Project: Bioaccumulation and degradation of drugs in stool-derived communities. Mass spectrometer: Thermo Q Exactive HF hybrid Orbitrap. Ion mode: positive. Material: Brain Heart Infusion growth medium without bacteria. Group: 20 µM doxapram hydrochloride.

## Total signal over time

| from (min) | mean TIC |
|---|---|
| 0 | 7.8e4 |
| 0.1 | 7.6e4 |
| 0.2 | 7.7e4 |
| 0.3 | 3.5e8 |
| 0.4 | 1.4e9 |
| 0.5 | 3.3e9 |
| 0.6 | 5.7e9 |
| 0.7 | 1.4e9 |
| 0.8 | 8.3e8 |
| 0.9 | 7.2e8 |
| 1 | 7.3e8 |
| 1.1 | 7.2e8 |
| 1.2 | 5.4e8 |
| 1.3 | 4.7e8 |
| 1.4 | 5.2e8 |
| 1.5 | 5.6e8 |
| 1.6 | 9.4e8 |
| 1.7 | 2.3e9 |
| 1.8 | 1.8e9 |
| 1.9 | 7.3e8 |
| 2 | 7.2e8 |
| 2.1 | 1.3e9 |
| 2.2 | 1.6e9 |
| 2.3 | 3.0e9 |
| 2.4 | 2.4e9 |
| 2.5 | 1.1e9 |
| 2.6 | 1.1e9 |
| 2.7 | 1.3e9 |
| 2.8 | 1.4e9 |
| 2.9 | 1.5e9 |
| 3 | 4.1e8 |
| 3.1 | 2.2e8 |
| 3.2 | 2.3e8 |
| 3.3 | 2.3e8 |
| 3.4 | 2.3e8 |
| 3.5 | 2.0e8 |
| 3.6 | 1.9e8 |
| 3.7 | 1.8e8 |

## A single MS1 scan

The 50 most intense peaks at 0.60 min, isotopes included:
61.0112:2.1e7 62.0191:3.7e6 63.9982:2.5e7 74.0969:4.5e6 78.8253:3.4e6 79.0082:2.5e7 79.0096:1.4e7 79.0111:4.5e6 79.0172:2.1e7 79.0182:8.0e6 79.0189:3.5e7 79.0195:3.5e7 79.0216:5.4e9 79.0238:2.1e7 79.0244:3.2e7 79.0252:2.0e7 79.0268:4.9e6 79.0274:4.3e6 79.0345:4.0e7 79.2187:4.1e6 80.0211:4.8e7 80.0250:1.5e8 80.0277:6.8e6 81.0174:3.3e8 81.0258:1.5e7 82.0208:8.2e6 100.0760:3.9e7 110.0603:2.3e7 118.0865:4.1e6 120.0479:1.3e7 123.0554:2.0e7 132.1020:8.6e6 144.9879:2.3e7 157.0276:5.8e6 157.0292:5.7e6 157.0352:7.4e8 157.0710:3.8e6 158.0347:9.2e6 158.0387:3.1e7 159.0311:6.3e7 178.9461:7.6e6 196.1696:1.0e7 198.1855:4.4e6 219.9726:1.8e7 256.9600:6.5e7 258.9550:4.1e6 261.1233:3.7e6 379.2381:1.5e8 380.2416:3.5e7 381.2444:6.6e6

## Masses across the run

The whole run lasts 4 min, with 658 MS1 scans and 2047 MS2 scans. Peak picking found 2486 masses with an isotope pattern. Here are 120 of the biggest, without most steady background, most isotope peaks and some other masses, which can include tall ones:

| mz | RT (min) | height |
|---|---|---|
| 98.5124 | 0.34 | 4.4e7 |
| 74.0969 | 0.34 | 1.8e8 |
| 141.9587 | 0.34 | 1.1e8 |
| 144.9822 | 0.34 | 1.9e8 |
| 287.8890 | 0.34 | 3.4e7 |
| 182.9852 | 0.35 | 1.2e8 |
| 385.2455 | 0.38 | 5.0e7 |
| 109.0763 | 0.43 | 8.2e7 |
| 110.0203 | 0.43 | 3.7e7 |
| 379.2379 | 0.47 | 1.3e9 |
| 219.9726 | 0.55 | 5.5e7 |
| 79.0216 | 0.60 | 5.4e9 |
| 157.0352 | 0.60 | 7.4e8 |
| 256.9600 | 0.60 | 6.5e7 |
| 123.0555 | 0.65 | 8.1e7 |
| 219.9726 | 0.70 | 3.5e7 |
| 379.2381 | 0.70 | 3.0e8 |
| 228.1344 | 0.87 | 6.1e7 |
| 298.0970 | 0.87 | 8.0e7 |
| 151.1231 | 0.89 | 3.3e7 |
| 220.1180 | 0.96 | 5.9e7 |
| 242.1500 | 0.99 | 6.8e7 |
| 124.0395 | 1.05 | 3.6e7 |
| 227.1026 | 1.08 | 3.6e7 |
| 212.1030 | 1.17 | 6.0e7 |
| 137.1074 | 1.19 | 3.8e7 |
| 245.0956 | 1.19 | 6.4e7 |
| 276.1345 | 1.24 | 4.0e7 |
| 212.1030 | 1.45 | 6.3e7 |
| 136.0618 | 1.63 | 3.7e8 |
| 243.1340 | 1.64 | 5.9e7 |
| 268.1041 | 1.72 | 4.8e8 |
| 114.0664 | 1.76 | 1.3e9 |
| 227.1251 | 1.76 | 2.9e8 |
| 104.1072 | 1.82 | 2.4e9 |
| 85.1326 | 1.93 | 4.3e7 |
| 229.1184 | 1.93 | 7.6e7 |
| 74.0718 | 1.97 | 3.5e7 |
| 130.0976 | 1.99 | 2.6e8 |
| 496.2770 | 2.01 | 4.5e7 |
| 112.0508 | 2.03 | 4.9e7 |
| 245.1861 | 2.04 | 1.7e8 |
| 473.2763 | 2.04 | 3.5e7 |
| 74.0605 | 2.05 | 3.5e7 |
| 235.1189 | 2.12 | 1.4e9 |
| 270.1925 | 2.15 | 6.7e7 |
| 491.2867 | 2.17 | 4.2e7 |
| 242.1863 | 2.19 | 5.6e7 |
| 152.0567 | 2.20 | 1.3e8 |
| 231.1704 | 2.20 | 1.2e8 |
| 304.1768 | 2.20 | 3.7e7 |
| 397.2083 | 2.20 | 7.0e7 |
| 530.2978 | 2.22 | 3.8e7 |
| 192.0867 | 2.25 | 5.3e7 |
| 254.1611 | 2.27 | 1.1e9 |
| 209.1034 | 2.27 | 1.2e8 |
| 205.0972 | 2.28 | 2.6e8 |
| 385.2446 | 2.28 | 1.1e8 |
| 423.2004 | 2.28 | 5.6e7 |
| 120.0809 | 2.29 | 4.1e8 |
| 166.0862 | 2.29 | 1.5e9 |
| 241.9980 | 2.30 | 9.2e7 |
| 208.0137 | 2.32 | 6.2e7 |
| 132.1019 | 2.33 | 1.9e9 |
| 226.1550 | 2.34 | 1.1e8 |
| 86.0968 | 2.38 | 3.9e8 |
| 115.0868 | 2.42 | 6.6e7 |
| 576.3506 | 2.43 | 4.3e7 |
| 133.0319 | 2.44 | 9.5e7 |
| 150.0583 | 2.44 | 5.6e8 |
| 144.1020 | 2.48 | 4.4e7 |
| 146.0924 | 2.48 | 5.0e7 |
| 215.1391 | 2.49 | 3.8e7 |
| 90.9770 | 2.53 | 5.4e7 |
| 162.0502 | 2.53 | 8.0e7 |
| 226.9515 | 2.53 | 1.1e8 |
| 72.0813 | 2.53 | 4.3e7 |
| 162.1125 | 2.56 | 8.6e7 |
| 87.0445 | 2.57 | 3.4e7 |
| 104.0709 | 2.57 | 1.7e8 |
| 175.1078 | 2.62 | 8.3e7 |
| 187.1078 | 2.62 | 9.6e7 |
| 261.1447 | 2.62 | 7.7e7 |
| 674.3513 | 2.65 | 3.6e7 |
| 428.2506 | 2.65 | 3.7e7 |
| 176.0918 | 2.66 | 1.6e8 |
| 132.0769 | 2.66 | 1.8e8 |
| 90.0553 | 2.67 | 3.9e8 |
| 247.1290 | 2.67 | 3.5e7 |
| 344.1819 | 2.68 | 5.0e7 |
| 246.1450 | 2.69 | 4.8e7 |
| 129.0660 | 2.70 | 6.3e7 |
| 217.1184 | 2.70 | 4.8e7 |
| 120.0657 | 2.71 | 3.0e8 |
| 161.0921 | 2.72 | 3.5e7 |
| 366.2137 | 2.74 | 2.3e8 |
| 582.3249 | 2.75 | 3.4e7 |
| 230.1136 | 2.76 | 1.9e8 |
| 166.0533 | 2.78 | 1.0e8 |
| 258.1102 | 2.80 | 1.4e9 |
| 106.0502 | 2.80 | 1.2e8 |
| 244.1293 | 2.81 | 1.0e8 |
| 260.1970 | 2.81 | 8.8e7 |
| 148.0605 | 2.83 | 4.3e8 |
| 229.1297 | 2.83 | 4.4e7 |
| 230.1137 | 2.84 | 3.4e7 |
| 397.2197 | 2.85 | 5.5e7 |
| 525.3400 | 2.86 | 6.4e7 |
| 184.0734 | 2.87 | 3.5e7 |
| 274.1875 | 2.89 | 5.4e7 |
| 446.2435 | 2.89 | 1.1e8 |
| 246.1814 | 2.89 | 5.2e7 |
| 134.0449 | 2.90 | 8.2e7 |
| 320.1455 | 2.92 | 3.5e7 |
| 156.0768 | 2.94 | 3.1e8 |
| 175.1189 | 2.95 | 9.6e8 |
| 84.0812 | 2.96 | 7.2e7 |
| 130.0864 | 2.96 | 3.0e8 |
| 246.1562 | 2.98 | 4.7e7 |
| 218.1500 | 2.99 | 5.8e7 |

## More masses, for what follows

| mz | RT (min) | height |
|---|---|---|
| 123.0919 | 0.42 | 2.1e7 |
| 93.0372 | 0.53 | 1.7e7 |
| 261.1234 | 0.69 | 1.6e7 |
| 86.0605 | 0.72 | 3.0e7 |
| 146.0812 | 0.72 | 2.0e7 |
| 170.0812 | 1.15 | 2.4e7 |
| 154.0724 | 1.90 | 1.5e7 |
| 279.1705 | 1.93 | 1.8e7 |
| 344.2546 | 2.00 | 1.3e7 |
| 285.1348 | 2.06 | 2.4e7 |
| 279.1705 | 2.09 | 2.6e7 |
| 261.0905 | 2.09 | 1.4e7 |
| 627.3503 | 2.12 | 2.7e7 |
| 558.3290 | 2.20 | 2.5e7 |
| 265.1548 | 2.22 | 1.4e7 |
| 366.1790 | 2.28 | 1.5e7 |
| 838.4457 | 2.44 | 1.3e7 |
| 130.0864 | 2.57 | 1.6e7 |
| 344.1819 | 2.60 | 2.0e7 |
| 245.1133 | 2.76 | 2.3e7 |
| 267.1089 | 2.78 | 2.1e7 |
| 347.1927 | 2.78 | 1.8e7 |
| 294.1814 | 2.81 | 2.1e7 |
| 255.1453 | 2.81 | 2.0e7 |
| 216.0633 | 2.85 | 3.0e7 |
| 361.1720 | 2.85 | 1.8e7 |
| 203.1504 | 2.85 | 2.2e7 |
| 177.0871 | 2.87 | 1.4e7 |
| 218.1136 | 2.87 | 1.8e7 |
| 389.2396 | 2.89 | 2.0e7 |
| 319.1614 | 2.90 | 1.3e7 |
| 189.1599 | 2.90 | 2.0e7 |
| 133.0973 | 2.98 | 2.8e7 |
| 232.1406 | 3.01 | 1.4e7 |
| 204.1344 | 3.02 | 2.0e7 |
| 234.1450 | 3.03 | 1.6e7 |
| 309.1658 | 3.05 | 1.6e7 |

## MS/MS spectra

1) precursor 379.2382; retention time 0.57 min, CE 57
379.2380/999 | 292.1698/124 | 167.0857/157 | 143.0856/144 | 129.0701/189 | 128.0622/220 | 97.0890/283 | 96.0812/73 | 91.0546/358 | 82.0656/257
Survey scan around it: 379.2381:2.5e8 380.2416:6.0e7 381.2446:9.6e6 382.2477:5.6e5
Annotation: [M+H]+, C24H30N2O2, CCN1CC(CCN2CCOCC2)C(c2ccccc2)(c2ccccc2)C1=O, doxapram [level 2]. Belongs to Benzene and substituted derivatives.

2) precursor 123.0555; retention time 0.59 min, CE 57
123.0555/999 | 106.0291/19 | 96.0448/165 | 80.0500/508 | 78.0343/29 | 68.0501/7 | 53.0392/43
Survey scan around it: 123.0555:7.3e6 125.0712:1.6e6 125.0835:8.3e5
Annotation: Nicotinamide, C6H6N2O, [M+H]+, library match (level 2). SMILES NC(=O)c1cccnc1 Isomers are not excluded. (Organoheterocyclic compounds > Pyridines and derivatives)

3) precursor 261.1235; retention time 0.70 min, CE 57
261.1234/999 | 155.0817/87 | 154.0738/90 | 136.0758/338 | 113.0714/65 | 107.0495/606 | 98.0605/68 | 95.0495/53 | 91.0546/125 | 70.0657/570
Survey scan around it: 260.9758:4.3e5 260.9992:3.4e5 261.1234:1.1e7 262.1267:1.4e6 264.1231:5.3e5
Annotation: Neutral formula C14H16N2O3 ([M+H]+); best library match cyclo(tyrosyl-prolyl), SMILES O=C1C(Cc2ccc(O)cc2)N=C(O)C2CCCN12. Class: Carboxylic acids and derivatives.

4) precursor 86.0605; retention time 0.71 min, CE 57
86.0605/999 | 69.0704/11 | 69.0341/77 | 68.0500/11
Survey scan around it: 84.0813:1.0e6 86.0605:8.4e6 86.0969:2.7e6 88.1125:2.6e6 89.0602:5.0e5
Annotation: Mass differences fit NH3 to 69.0341, H2O to 68.0500. [M+H]+ of C4H7NO; a weak lead is 2-Pyrrolidinone, OC1=NCCC1 or something close to it.
Candidates, with the chance of each:
  44% 2-Pyrrolidinone, OC1=NCCC1 as [M+H]+
  5% gamma-Aminobutyric acid, NCCCC(=O)O as [M+H-H2O]+
  51% something else

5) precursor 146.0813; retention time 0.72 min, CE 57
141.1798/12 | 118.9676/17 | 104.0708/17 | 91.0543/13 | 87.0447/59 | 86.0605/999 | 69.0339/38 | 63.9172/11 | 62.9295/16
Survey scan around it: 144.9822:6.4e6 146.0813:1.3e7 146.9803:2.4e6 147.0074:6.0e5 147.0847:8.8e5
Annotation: Mass differences fit C2H4O2 to 86.0605. [M+H]+ of C6H11NO3, probably 4-acetamidobutanoate, CC(=O)NCCCC(=O)O.
Candidates for C6H11NO3 [M+H]+, with the chance of each:
  76% 4-acetamidobutanoate, CC(=O)NCCCC(=O)O
  24% something else

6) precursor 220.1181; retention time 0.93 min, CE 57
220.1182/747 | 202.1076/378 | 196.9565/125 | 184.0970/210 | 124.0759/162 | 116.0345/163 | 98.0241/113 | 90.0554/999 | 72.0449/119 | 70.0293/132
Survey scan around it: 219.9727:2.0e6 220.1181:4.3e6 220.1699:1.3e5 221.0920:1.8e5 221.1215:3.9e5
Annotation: Tentative: pantothenic acid (C9H17NO5, [M+H]+), CC(C)(CO)C(O)C(=O)NCCC(=O)O, or a close isomer. Belongs to Organic oxygen compounds > Organooxygen compounds.

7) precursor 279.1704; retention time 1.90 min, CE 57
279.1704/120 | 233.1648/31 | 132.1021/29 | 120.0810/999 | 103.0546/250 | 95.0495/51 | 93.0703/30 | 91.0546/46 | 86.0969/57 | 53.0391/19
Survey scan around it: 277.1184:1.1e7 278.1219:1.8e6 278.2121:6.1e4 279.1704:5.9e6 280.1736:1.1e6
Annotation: [M+H]+ of C15H22N2O3; a weak lead is 2-[[(2S)-2-amino-3-phenylpropanoyl]amino]hexanoic acid, CCCCC(NC(=O)C(N)Cc1ccccc1)C(=O)O or something close to it. Likely class: Carboxylic acids and derivatives.

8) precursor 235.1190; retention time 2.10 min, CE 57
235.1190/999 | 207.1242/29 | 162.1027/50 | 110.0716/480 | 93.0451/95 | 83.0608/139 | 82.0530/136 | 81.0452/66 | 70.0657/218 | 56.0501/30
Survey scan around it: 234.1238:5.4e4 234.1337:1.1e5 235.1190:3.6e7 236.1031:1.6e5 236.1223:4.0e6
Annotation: Level 2: Cyclo(his-pro) | C11H14N4O2 | [M+H]+ | O=C1NC(Cc2cnc[nH]2)C(=O)N2CCCC12. Belongs to Carboxylic acids and derivatives.

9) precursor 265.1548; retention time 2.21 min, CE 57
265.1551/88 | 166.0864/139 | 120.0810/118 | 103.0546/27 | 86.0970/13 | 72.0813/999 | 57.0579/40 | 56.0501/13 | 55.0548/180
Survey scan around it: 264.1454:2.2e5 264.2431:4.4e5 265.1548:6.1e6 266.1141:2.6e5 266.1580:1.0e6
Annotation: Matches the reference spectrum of Valylphenylalanine. Formula C14H20N2O3, ion [M+H]+, structure CC(C)C(N)C(=O)NC(Cc1ccccc1)C(=O)O. (Organic acids and derivatives / Carboxylic acids and derivatives)

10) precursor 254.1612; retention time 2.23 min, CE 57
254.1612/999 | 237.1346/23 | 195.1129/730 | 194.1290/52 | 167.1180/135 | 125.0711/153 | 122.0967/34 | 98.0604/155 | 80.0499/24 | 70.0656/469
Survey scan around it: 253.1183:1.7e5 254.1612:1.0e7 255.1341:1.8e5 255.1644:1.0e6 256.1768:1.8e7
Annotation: [M+H]+ of C11H19N5O2; a weak lead is Verpacamide A, NC(N)=NCCCC1NC(=O)C2CCCN2C1=O or something close to it. Likely class: Carboxylic acids and derivatives.

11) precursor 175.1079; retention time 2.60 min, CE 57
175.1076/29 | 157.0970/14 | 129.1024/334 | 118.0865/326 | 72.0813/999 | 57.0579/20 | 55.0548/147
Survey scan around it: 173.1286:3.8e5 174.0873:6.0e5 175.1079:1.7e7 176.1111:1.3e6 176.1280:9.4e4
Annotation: [M+H]+, C7H14N2O3, CC(C)C(N=C(O)CN)C(=O)O, Gly-Val [level 2]. (Organic acids and derivatives > Carboxylic acids and derivatives)

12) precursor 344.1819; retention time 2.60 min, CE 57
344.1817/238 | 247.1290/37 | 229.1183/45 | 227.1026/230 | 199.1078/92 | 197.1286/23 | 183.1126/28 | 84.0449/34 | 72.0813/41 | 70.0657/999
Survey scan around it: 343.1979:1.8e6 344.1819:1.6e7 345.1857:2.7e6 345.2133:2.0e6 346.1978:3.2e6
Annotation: [M+H]+ of C15H25N3O6; probably Pro-Glu-Val, CC(C)C(NC(=O)C(CCC(=O)O)NC(=O)C1CCCN1)C(=O)O or a near isomer. Likely class: Carboxylic acids and derivatives.

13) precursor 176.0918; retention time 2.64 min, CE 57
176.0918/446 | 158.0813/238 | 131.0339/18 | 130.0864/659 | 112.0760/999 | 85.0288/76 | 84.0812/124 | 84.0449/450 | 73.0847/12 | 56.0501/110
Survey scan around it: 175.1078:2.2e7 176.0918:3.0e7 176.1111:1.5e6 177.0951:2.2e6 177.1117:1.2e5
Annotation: Level 2: C7H13NO4 | [M+H]+ | CCNC(CCC(=O)O)C(=O)O

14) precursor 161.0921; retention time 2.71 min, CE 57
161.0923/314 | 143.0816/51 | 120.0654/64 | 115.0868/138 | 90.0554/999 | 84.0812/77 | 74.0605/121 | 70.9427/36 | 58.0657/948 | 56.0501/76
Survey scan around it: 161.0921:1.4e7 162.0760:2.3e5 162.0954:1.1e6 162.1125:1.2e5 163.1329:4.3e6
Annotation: Mass differences fit CH2O2 to 115.0868. [M+H]+ of C6H12N2O3; probably alanyl-L-alanine, CC(N)C(=O)NC(C)C(=O)O or a near isomer. Likely class: Carboxylic acids and derivatives.

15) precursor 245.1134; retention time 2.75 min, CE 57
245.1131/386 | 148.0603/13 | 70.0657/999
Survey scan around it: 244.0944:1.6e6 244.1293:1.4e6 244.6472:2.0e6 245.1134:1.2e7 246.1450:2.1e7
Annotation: [M+H]+ of C10H16N2O5; probably Prolylglutamic acid, O=C(O)CCC(NC(=O)C1CCCN1)C(=O)O or a near isomer. Likely class: Carboxylic acids and derivatives.

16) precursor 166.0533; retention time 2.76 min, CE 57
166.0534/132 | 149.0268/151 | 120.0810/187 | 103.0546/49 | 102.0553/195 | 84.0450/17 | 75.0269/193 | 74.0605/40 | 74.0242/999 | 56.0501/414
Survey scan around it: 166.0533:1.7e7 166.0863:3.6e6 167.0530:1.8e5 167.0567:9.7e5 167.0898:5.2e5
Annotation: Neutral formula C5H11NO3S ([M+H]+); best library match Methionine sulfoxide, SMILES CS(=O)CCC(N)C(=O)O. Class: Organic acids and derivatives > Carboxylic acids and derivatives.

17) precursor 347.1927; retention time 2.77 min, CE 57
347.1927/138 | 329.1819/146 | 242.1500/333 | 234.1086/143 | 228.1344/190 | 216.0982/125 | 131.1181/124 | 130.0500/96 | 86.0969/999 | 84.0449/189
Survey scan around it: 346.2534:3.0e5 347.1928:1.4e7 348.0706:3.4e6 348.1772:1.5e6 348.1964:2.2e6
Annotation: Mass differences fit H2O to 329.1819. [M+H]+ of C14H26N4O6; a weak lead is Ile-Gln-Ser, CCC(C)C(N)C(=O)NC(CCC(N)=O)C(=O)NC(CO)C(=O)O or something close to it. Likely class: Polypeptides.
Candidates for C14H26N4O6 [M+H]+, with the chance of each:
  20% Ile-Gln-Ser, CCC(C)C(N)C(=O)NC(CCC(N)=O)C(=O)NC(CO)C(=O)O
  12% Leu-Gln-Ser, CC(C)CC(N)C(=O)NC(CCC(N)=O)C(=O)NC(CO)C(=O)O
  68% something else

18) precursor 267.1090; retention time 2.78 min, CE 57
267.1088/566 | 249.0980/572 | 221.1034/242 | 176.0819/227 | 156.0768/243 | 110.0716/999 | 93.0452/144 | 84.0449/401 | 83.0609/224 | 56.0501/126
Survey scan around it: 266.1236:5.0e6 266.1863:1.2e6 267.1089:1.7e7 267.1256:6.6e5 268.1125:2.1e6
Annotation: Mass differences fit H2O to 249.0980, CH2O2 to 221.1034. [M+H]+ of C11H14N4O4; a weak lead is O=C1CCC(C(=O)NC(Cc2cnc[nH]2)C(=O)O)N1 or something close to it. Likely class: Carboxylic acids and derivatives.

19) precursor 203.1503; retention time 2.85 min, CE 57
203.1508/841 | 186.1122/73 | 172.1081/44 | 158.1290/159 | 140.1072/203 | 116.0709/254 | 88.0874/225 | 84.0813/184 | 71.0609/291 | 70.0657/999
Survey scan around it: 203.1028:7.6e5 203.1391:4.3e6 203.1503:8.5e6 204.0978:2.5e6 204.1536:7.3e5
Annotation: Mass differences fit CH3NO to 158.1290. [M+H]+ of C8H18N4O2; best candidate, uncertain: Symmetric dimethylarginine, CN=C(NC)NCCCC(N)C(=O)O. Likely class: Carboxylic acids and derivatives.
Candidates for C8H18N4O2 [M+H]+, with the chance of each:
  63% Symmetric dimethylarginine, CN=C(NC)NCCCC(N)C(=O)O
  3% N,N-dimethylarginine, [H]N=C(NCCCC(N)C(=O)O)N(C)C
  34% something else

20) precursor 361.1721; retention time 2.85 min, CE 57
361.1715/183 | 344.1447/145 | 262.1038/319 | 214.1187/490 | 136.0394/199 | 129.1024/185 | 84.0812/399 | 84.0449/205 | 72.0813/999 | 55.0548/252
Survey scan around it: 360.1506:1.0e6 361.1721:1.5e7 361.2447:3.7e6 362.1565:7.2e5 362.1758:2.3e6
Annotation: [M+H]+ of C14H24N4O7; a weak lead is Val-Asn-Glu, CC(C)C(N)C(=O)NC(CC(N)=O)C(=O)NC(CCC(=O)O)C(=O)O or something close to it.

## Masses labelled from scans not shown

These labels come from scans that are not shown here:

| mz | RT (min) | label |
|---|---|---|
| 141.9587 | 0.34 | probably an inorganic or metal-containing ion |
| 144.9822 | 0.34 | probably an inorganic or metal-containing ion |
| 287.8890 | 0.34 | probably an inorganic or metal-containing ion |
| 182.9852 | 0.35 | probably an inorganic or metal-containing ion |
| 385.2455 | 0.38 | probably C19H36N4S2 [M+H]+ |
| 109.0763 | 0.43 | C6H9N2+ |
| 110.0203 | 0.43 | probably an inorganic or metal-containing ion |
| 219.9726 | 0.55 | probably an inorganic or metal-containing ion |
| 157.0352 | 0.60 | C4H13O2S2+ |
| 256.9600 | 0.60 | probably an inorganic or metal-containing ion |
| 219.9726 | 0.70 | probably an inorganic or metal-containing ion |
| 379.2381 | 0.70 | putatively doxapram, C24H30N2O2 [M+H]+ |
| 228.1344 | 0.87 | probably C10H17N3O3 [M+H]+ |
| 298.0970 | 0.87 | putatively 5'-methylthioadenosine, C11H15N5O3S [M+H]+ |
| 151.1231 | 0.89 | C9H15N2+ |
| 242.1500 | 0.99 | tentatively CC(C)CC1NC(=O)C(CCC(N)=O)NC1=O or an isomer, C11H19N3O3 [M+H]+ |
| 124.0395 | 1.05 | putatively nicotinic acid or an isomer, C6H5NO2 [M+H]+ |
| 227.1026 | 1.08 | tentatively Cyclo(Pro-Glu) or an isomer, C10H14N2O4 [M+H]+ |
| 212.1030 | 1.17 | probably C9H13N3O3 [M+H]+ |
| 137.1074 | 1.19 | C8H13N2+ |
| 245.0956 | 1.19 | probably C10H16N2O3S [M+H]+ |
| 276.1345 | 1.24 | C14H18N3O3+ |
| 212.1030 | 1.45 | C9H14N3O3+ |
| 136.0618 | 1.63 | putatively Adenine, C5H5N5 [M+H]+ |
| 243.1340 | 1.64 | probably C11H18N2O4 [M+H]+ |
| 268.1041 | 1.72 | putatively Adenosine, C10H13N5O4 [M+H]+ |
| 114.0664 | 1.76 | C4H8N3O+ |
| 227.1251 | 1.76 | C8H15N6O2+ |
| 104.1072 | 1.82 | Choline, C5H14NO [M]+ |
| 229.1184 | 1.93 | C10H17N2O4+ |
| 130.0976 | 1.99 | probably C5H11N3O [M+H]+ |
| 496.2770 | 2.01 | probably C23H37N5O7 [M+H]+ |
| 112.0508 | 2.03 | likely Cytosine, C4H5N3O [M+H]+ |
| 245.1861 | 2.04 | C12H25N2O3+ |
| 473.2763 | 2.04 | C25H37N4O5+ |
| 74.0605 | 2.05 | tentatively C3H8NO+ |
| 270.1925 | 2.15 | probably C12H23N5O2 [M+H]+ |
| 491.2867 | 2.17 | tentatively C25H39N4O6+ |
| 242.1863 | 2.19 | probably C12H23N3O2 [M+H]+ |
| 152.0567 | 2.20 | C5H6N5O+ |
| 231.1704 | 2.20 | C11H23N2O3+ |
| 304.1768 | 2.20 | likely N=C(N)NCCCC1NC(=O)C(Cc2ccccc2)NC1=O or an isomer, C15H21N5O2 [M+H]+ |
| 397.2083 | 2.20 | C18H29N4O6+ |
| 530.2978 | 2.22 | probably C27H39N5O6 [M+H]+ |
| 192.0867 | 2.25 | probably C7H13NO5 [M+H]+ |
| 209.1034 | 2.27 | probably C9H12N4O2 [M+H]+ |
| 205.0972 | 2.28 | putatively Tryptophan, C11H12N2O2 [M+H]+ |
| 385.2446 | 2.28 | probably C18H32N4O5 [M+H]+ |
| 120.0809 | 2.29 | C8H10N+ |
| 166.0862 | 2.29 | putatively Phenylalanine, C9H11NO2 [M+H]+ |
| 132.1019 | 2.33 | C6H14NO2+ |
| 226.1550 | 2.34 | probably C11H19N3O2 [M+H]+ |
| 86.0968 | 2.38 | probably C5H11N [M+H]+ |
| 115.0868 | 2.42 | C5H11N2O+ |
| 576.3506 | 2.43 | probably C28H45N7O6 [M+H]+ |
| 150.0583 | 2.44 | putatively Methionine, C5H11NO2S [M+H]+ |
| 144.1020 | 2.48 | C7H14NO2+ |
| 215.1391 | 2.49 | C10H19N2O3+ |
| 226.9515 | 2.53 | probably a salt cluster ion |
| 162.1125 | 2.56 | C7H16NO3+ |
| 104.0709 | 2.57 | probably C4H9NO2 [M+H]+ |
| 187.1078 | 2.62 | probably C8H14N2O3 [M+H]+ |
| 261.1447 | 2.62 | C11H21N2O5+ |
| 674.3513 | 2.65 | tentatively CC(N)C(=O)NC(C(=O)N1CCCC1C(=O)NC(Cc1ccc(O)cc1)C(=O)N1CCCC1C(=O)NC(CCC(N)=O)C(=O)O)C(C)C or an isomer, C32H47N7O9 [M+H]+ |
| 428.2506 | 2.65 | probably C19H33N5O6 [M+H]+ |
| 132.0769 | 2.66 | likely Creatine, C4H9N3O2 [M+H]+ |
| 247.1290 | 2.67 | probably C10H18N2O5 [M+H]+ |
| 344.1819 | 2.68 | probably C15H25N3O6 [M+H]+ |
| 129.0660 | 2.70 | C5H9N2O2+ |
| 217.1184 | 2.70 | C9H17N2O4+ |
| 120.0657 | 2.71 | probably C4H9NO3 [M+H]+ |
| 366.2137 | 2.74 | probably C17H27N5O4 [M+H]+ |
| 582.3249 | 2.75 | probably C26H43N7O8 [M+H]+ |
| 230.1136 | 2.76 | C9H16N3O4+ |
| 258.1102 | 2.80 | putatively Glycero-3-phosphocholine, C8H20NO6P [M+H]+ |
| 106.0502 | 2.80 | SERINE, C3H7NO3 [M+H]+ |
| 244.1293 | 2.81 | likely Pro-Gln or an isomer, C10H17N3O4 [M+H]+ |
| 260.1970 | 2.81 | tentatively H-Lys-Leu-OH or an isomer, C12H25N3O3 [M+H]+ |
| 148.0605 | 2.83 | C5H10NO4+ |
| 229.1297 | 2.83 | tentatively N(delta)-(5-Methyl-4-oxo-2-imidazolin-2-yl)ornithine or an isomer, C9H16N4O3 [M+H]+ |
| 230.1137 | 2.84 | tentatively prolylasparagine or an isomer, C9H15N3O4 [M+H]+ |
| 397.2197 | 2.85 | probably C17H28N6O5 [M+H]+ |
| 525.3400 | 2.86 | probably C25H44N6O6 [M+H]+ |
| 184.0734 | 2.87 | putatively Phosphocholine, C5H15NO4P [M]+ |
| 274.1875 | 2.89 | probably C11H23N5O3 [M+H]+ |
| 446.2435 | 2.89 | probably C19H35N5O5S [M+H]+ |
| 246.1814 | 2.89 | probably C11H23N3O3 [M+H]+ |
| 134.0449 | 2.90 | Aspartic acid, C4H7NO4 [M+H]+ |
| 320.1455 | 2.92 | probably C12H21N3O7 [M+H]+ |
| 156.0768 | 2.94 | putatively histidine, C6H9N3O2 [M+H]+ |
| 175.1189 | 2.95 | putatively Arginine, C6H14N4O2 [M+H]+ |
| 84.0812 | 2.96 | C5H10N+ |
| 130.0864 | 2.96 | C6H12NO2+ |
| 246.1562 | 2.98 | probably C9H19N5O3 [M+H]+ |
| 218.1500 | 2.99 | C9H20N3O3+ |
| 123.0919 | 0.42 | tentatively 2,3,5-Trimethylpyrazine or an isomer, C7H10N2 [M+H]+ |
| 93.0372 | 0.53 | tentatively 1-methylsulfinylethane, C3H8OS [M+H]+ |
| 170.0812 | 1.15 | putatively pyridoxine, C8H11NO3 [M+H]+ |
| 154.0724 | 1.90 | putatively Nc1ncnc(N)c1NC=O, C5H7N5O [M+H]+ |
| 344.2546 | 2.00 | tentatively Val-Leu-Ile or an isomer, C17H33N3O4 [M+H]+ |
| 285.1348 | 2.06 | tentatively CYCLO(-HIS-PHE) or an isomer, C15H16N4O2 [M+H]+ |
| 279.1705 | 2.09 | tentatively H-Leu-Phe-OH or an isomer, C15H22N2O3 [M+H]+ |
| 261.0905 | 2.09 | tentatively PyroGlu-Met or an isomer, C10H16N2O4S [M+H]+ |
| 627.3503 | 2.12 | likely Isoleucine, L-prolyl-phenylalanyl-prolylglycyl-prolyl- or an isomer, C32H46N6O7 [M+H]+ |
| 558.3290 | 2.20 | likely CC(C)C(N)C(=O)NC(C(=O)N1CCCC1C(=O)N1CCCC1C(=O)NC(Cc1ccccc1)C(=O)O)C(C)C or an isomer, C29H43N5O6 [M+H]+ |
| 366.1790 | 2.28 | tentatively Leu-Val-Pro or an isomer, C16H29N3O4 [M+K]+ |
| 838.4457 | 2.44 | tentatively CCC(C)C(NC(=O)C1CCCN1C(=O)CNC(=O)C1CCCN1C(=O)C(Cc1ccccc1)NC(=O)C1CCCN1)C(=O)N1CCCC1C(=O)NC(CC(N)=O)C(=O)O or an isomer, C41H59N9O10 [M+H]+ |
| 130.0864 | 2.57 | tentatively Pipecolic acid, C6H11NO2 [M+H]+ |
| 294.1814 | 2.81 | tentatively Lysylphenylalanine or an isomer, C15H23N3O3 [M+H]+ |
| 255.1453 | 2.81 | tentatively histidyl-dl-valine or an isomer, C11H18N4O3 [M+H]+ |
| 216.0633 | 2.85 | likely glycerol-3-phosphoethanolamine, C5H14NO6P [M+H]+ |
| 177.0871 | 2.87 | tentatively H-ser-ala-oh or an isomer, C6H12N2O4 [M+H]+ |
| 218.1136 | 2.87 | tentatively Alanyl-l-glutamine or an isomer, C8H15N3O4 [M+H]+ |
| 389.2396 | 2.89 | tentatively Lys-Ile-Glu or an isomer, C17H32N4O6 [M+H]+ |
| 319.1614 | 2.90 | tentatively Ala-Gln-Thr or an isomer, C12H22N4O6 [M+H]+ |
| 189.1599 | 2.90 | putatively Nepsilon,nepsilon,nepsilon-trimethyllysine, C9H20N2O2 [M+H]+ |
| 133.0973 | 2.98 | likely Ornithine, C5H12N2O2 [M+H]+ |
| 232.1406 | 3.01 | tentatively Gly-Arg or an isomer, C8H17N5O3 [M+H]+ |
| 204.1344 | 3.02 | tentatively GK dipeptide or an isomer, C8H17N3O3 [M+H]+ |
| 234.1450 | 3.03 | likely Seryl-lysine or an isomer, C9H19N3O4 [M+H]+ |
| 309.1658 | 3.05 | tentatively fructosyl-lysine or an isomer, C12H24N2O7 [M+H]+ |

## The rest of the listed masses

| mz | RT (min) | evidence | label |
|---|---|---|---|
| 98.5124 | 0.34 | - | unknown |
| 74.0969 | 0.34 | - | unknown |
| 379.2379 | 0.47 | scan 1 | putatively doxapram, C24H30N2O2 [M+H]+ |
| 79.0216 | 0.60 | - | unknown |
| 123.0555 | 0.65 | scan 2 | putatively Nicotinamide, C6H6N2O [M+H]+ |
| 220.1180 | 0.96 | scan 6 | tentatively pantothenic acid or an isomer, C9H17NO5 [M+H]+ |
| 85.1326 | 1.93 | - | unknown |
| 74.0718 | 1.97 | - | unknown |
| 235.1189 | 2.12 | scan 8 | putatively Cyclo(his-pro), C11H14N4O2 [M+H]+ |
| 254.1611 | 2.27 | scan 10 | tentatively Verpacamide A or an isomer, C11H19N5O2 [M+H]+ |
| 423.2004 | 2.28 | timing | probably [M+K]+ of the molecule that gives 385.2446 (C18H32N4O5) |
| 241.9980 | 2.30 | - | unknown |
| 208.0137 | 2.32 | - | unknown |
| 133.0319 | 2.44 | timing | probably [M+H-NH3]+ of the molecule that gives 150.0583 (putatively Methionine) |
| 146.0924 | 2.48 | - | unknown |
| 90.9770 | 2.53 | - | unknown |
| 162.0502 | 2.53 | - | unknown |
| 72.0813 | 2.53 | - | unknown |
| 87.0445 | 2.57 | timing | probably [M+H-NH3]+ of the molecule that gives 104.0709 (C4H9NO2) |
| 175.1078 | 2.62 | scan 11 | putatively Gly-Val, C7H14N2O3 [M+H]+ |
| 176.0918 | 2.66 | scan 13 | putatively CCNC(CCC(=O)O)C(=O)O, C7H13NO4 [M+H]+ |
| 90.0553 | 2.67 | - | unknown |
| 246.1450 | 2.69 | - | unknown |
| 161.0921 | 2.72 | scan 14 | likely alanyl-L-alanine or an isomer, C6H12N2O3 [M+H]+ |
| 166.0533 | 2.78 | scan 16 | putatively Methionine sulfoxide, C5H11NO3S [M+H]+ |
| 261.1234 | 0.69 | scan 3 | putatively cyclo(tyrosyl-prolyl), C14H16N2O3 [M+H]+ |
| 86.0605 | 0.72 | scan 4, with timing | tentatively 2-Pyrrolidinone or an isomer, C4H7NO [M+H]+, though it may just be an in-source fragment of the molecule that gives 146.0812 (likely 4-acetamidobutanoate) |
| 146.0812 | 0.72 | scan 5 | likely 4-acetamidobutanoate, C6H11NO3 [M+H]+ |
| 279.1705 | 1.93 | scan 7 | tentatively 2-[[(2S)-2-amino-3-phenylpropanoyl]amino]hexanoic acid or an isomer, C15H22N2O3 [M+H]+ |
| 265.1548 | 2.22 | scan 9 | putatively Valylphenylalanine, C14H20N2O3 [M+H]+ |
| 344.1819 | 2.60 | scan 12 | likely Pro-Glu-Val or an isomer, C15H25N3O6 [M+H]+ |
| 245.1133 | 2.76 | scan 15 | likely Prolylglutamic acid or an isomer, C10H16N2O5 [M+H]+ |
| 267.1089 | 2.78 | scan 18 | tentatively O=C1CCC(C(=O)NC(Cc2cnc[nH]2)C(=O)O)N1 or an isomer, C11H14N4O4 [M+H]+ |
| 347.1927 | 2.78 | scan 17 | tentatively Ile-Gln-Ser or an isomer, C14H26N4O6 [M+H]+ |
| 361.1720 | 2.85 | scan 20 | tentatively Val-Asn-Glu or an isomer, C14H24N4O7 [M+H]+ |
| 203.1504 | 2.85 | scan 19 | tentatively Symmetric dimethylarginine, C8H18N4O2 [M+H]+ |

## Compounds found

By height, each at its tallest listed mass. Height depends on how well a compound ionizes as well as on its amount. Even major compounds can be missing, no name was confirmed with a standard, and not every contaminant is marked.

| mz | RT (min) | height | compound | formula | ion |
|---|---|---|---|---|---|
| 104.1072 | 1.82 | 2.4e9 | Choline | C5H14NO | [M]+ |
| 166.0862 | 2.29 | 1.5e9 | putatively Phenylalanine | C9H11NO2 | [M+H]+ |
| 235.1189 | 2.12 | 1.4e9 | putatively Cyclo(his-pro) | C11H14N4O2 | [M+H]+ |
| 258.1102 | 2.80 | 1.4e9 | putatively Glycero-3-phosphocholine | C8H20NO6P | [M+H]+ |
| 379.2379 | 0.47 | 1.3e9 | putatively doxapram | C24H30N2O2 | [M+H]+ |
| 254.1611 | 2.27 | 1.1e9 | tentatively Verpacamide A or an isomer | C11H19N5O2 | [M+H]+ |
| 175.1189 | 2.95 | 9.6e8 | putatively Arginine | C6H14N4O2 | [M+H]+ |
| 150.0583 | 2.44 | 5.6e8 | putatively Methionine | C5H11NO2S | [M+H]+ |
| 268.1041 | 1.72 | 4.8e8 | putatively Adenosine | C10H13N5O4 | [M+H]+ |
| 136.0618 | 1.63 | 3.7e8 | putatively Adenine | C5H5N5 | [M+H]+ |
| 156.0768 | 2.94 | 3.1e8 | putatively histidine | C6H9N3O2 | [M+H]+ |
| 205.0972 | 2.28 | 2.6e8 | putatively Tryptophan | C11H12N2O2 | [M+H]+ |
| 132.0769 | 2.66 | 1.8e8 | likely Creatine | C4H9N3O2 | [M+H]+ |
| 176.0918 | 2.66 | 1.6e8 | putatively CCNC(CCC(=O)O)C(=O)O | C7H13NO4 | [M+H]+ |
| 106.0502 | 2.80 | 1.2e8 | SERINE | C3H7NO3 | [M+H]+ |
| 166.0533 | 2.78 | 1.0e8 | putatively Methionine sulfoxide | C5H11NO3S | [M+H]+ |
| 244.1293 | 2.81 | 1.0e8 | likely Pro-Gln or an isomer | C10H17N3O4 | [M+H]+ |
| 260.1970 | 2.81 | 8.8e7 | tentatively H-Lys-Leu-OH or an isomer | C12H25N3O3 | [M+H]+ |
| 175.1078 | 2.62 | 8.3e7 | putatively Gly-Val | C7H14N2O3 | [M+H]+ |
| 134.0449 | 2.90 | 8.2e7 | Aspartic acid | C4H7NO4 | [M+H]+ |
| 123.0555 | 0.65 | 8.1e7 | putatively Nicotinamide | C6H6N2O | [M+H]+ |
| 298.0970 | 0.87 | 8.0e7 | putatively 5'-methylthioadenosine | C11H15N5O3S | [M+H]+ |
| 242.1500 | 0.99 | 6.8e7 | tentatively CC(C)CC1NC(=O)C(CCC(N)=O)NC1=O or an isomer | C11H19N3O3 | [M+H]+ |
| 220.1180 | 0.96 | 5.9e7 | tentatively pantothenic acid or an isomer | C9H17NO5 | [M+H]+ |
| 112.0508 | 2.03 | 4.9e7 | likely Cytosine | C4H5N3O | [M+H]+ |
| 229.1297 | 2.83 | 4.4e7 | tentatively N(delta)-(5-Methyl-4-oxo-2-imidazolin-2-yl)ornithine or an isomer | C9H16N4O3 | [M+H]+ |
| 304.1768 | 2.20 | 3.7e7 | likely N=C(N)NCCCC1NC(=O)C(Cc2ccccc2)NC1=O or an isomer | C15H21N5O2 | [M+H]+ |
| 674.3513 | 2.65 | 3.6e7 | tentatively CC(N)C(=O)NC(C(=O)N1CCCC1C(=O)NC(Cc1ccc(O)cc1)C(=O)N1CCCC1C(=O)NC(CCC(N)=O)C(=O)O)C(C)C or an isomer | C32H47N7O9 | [M+H]+ |
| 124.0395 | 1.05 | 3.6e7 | putatively nicotinic acid or an isomer | C6H5NO2 | [M+H]+ |
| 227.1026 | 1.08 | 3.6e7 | tentatively Cyclo(Pro-Glu) or an isomer | C10H14N2O4 | [M+H]+ |
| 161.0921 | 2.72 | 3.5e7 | likely alanyl-L-alanine or an isomer | C6H12N2O3 | [M+H]+ |
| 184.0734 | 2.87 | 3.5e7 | putatively Phosphocholine | C5H15NO4P | [M]+ |
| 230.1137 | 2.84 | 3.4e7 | tentatively prolylasparagine or an isomer | C9H15N3O4 | [M+H]+ |
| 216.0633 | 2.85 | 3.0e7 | likely glycerol-3-phosphoethanolamine | C5H14NO6P | [M+H]+ |
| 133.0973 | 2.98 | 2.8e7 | likely Ornithine | C5H12N2O2 | [M+H]+ |
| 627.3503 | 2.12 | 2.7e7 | likely Isoleucine, L-prolyl-phenylalanyl-prolylglycyl-prolyl- or an isomer | C32H46N6O7 | [M+H]+ |
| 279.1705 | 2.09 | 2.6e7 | tentatively H-Leu-Phe-OH or an isomer | C15H22N2O3 | [M+H]+ |
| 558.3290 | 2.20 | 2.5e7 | likely CC(C)C(N)C(=O)NC(C(=O)N1CCCC1C(=O)N1CCCC1C(=O)NC(Cc1ccccc1)C(=O)O)C(C)C or an isomer | C29H43N5O6 | [M+H]+ |
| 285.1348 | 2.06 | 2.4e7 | tentatively CYCLO(-HIS-PHE) or an isomer | C15H16N4O2 | [M+H]+ |
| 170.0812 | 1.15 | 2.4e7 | putatively pyridoxine | C8H11NO3 | [M+H]+ |
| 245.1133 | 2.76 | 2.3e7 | likely Prolylglutamic acid or an isomer | C10H16N2O5 | [M+H]+ |
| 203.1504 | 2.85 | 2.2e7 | tentatively Symmetric dimethylarginine | C8H18N4O2 | [M+H]+ |
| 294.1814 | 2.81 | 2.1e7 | tentatively Lysylphenylalanine or an isomer | C15H23N3O3 | [M+H]+ |
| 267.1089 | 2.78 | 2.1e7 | tentatively O=C1CCC(C(=O)NC(Cc2cnc[nH]2)C(=O)O)N1 or an isomer | C11H14N4O4 | [M+H]+ |
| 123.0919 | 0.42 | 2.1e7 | tentatively 2,3,5-Trimethylpyrazine or an isomer | C7H10N2 | [M+H]+ |
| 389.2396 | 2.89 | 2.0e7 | tentatively Lys-Ile-Glu or an isomer | C17H32N4O6 | [M+H]+ |
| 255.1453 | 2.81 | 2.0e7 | tentatively histidyl-dl-valine or an isomer | C11H18N4O3 | [M+H]+ |
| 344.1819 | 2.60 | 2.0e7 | likely Pro-Glu-Val or an isomer | C15H25N3O6 | [M+H]+ |
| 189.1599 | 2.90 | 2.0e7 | putatively Nepsilon,nepsilon,nepsilon-trimethyllysine | C9H20N2O2 | [M+H]+ |
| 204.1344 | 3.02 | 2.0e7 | tentatively GK dipeptide or an isomer | C8H17N3O3 | [M+H]+ |
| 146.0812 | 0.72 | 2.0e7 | likely 4-acetamidobutanoate | C6H11NO3 | [M+H]+ |
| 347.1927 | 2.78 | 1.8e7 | tentatively Ile-Gln-Ser or an isomer | C14H26N4O6 | [M+H]+ |
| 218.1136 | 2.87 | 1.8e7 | tentatively Alanyl-l-glutamine or an isomer | C8H15N3O4 | [M+H]+ |
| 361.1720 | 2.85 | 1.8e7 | tentatively Val-Asn-Glu or an isomer | C14H24N4O7 | [M+H]+ |
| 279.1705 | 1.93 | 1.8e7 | tentatively 2-[[(2S)-2-amino-3-phenylpropanoyl]amino]hexanoic acid or an isomer | C15H22N2O3 | [M+H]+ |
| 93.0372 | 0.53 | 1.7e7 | tentatively 1-methylsulfinylethane | C3H8OS | [M+H]+ |
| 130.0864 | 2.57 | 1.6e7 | tentatively Pipecolic acid | C6H11NO2 | [M+H]+ |
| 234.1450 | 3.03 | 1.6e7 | likely Seryl-lysine or an isomer | C9H19N3O4 | [M+H]+ |
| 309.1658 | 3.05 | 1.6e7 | tentatively fructosyl-lysine or an isomer | C12H24N2O7 | [M+H]+ |
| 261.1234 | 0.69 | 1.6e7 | putatively cyclo(tyrosyl-prolyl) | C14H16N2O3 | [M+H]+ |
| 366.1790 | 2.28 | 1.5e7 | tentatively Leu-Val-Pro or an isomer | C16H29N3O4 | [M+K]+ |
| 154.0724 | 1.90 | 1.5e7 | putatively Nc1ncnc(N)c1NC=O | C5H7N5O | [M+H]+ |
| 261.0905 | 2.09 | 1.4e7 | tentatively PyroGlu-Met or an isomer | C10H16N2O4S | [M+H]+ |
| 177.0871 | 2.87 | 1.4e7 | tentatively H-ser-ala-oh or an isomer | C6H12N2O4 | [M+H]+ |
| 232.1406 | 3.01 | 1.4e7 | tentatively Gly-Arg or an isomer | C8H17N5O3 | [M+H]+ |
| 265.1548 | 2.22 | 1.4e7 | putatively Valylphenylalanine | C14H20N2O3 | [M+H]+ |
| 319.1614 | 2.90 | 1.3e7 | tentatively Ala-Gln-Thr or an isomer | C12H22N4O6 | [M+H]+ |
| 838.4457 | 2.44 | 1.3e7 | tentatively CCC(C)C(NC(=O)C1CCCN1C(=O)CNC(=O)C1CCCN1C(=O)C(Cc1ccccc1)NC(=O)C1CCCN1)C(=O)N1CCCC1C(=O)NC(CC(N)=O)C(=O)O or an isomer | C41H59N9O10 | [M+H]+ |
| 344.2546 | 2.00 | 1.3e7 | tentatively Val-Leu-Ile or an isomer | C17H33N3O4 | [M+H]+ |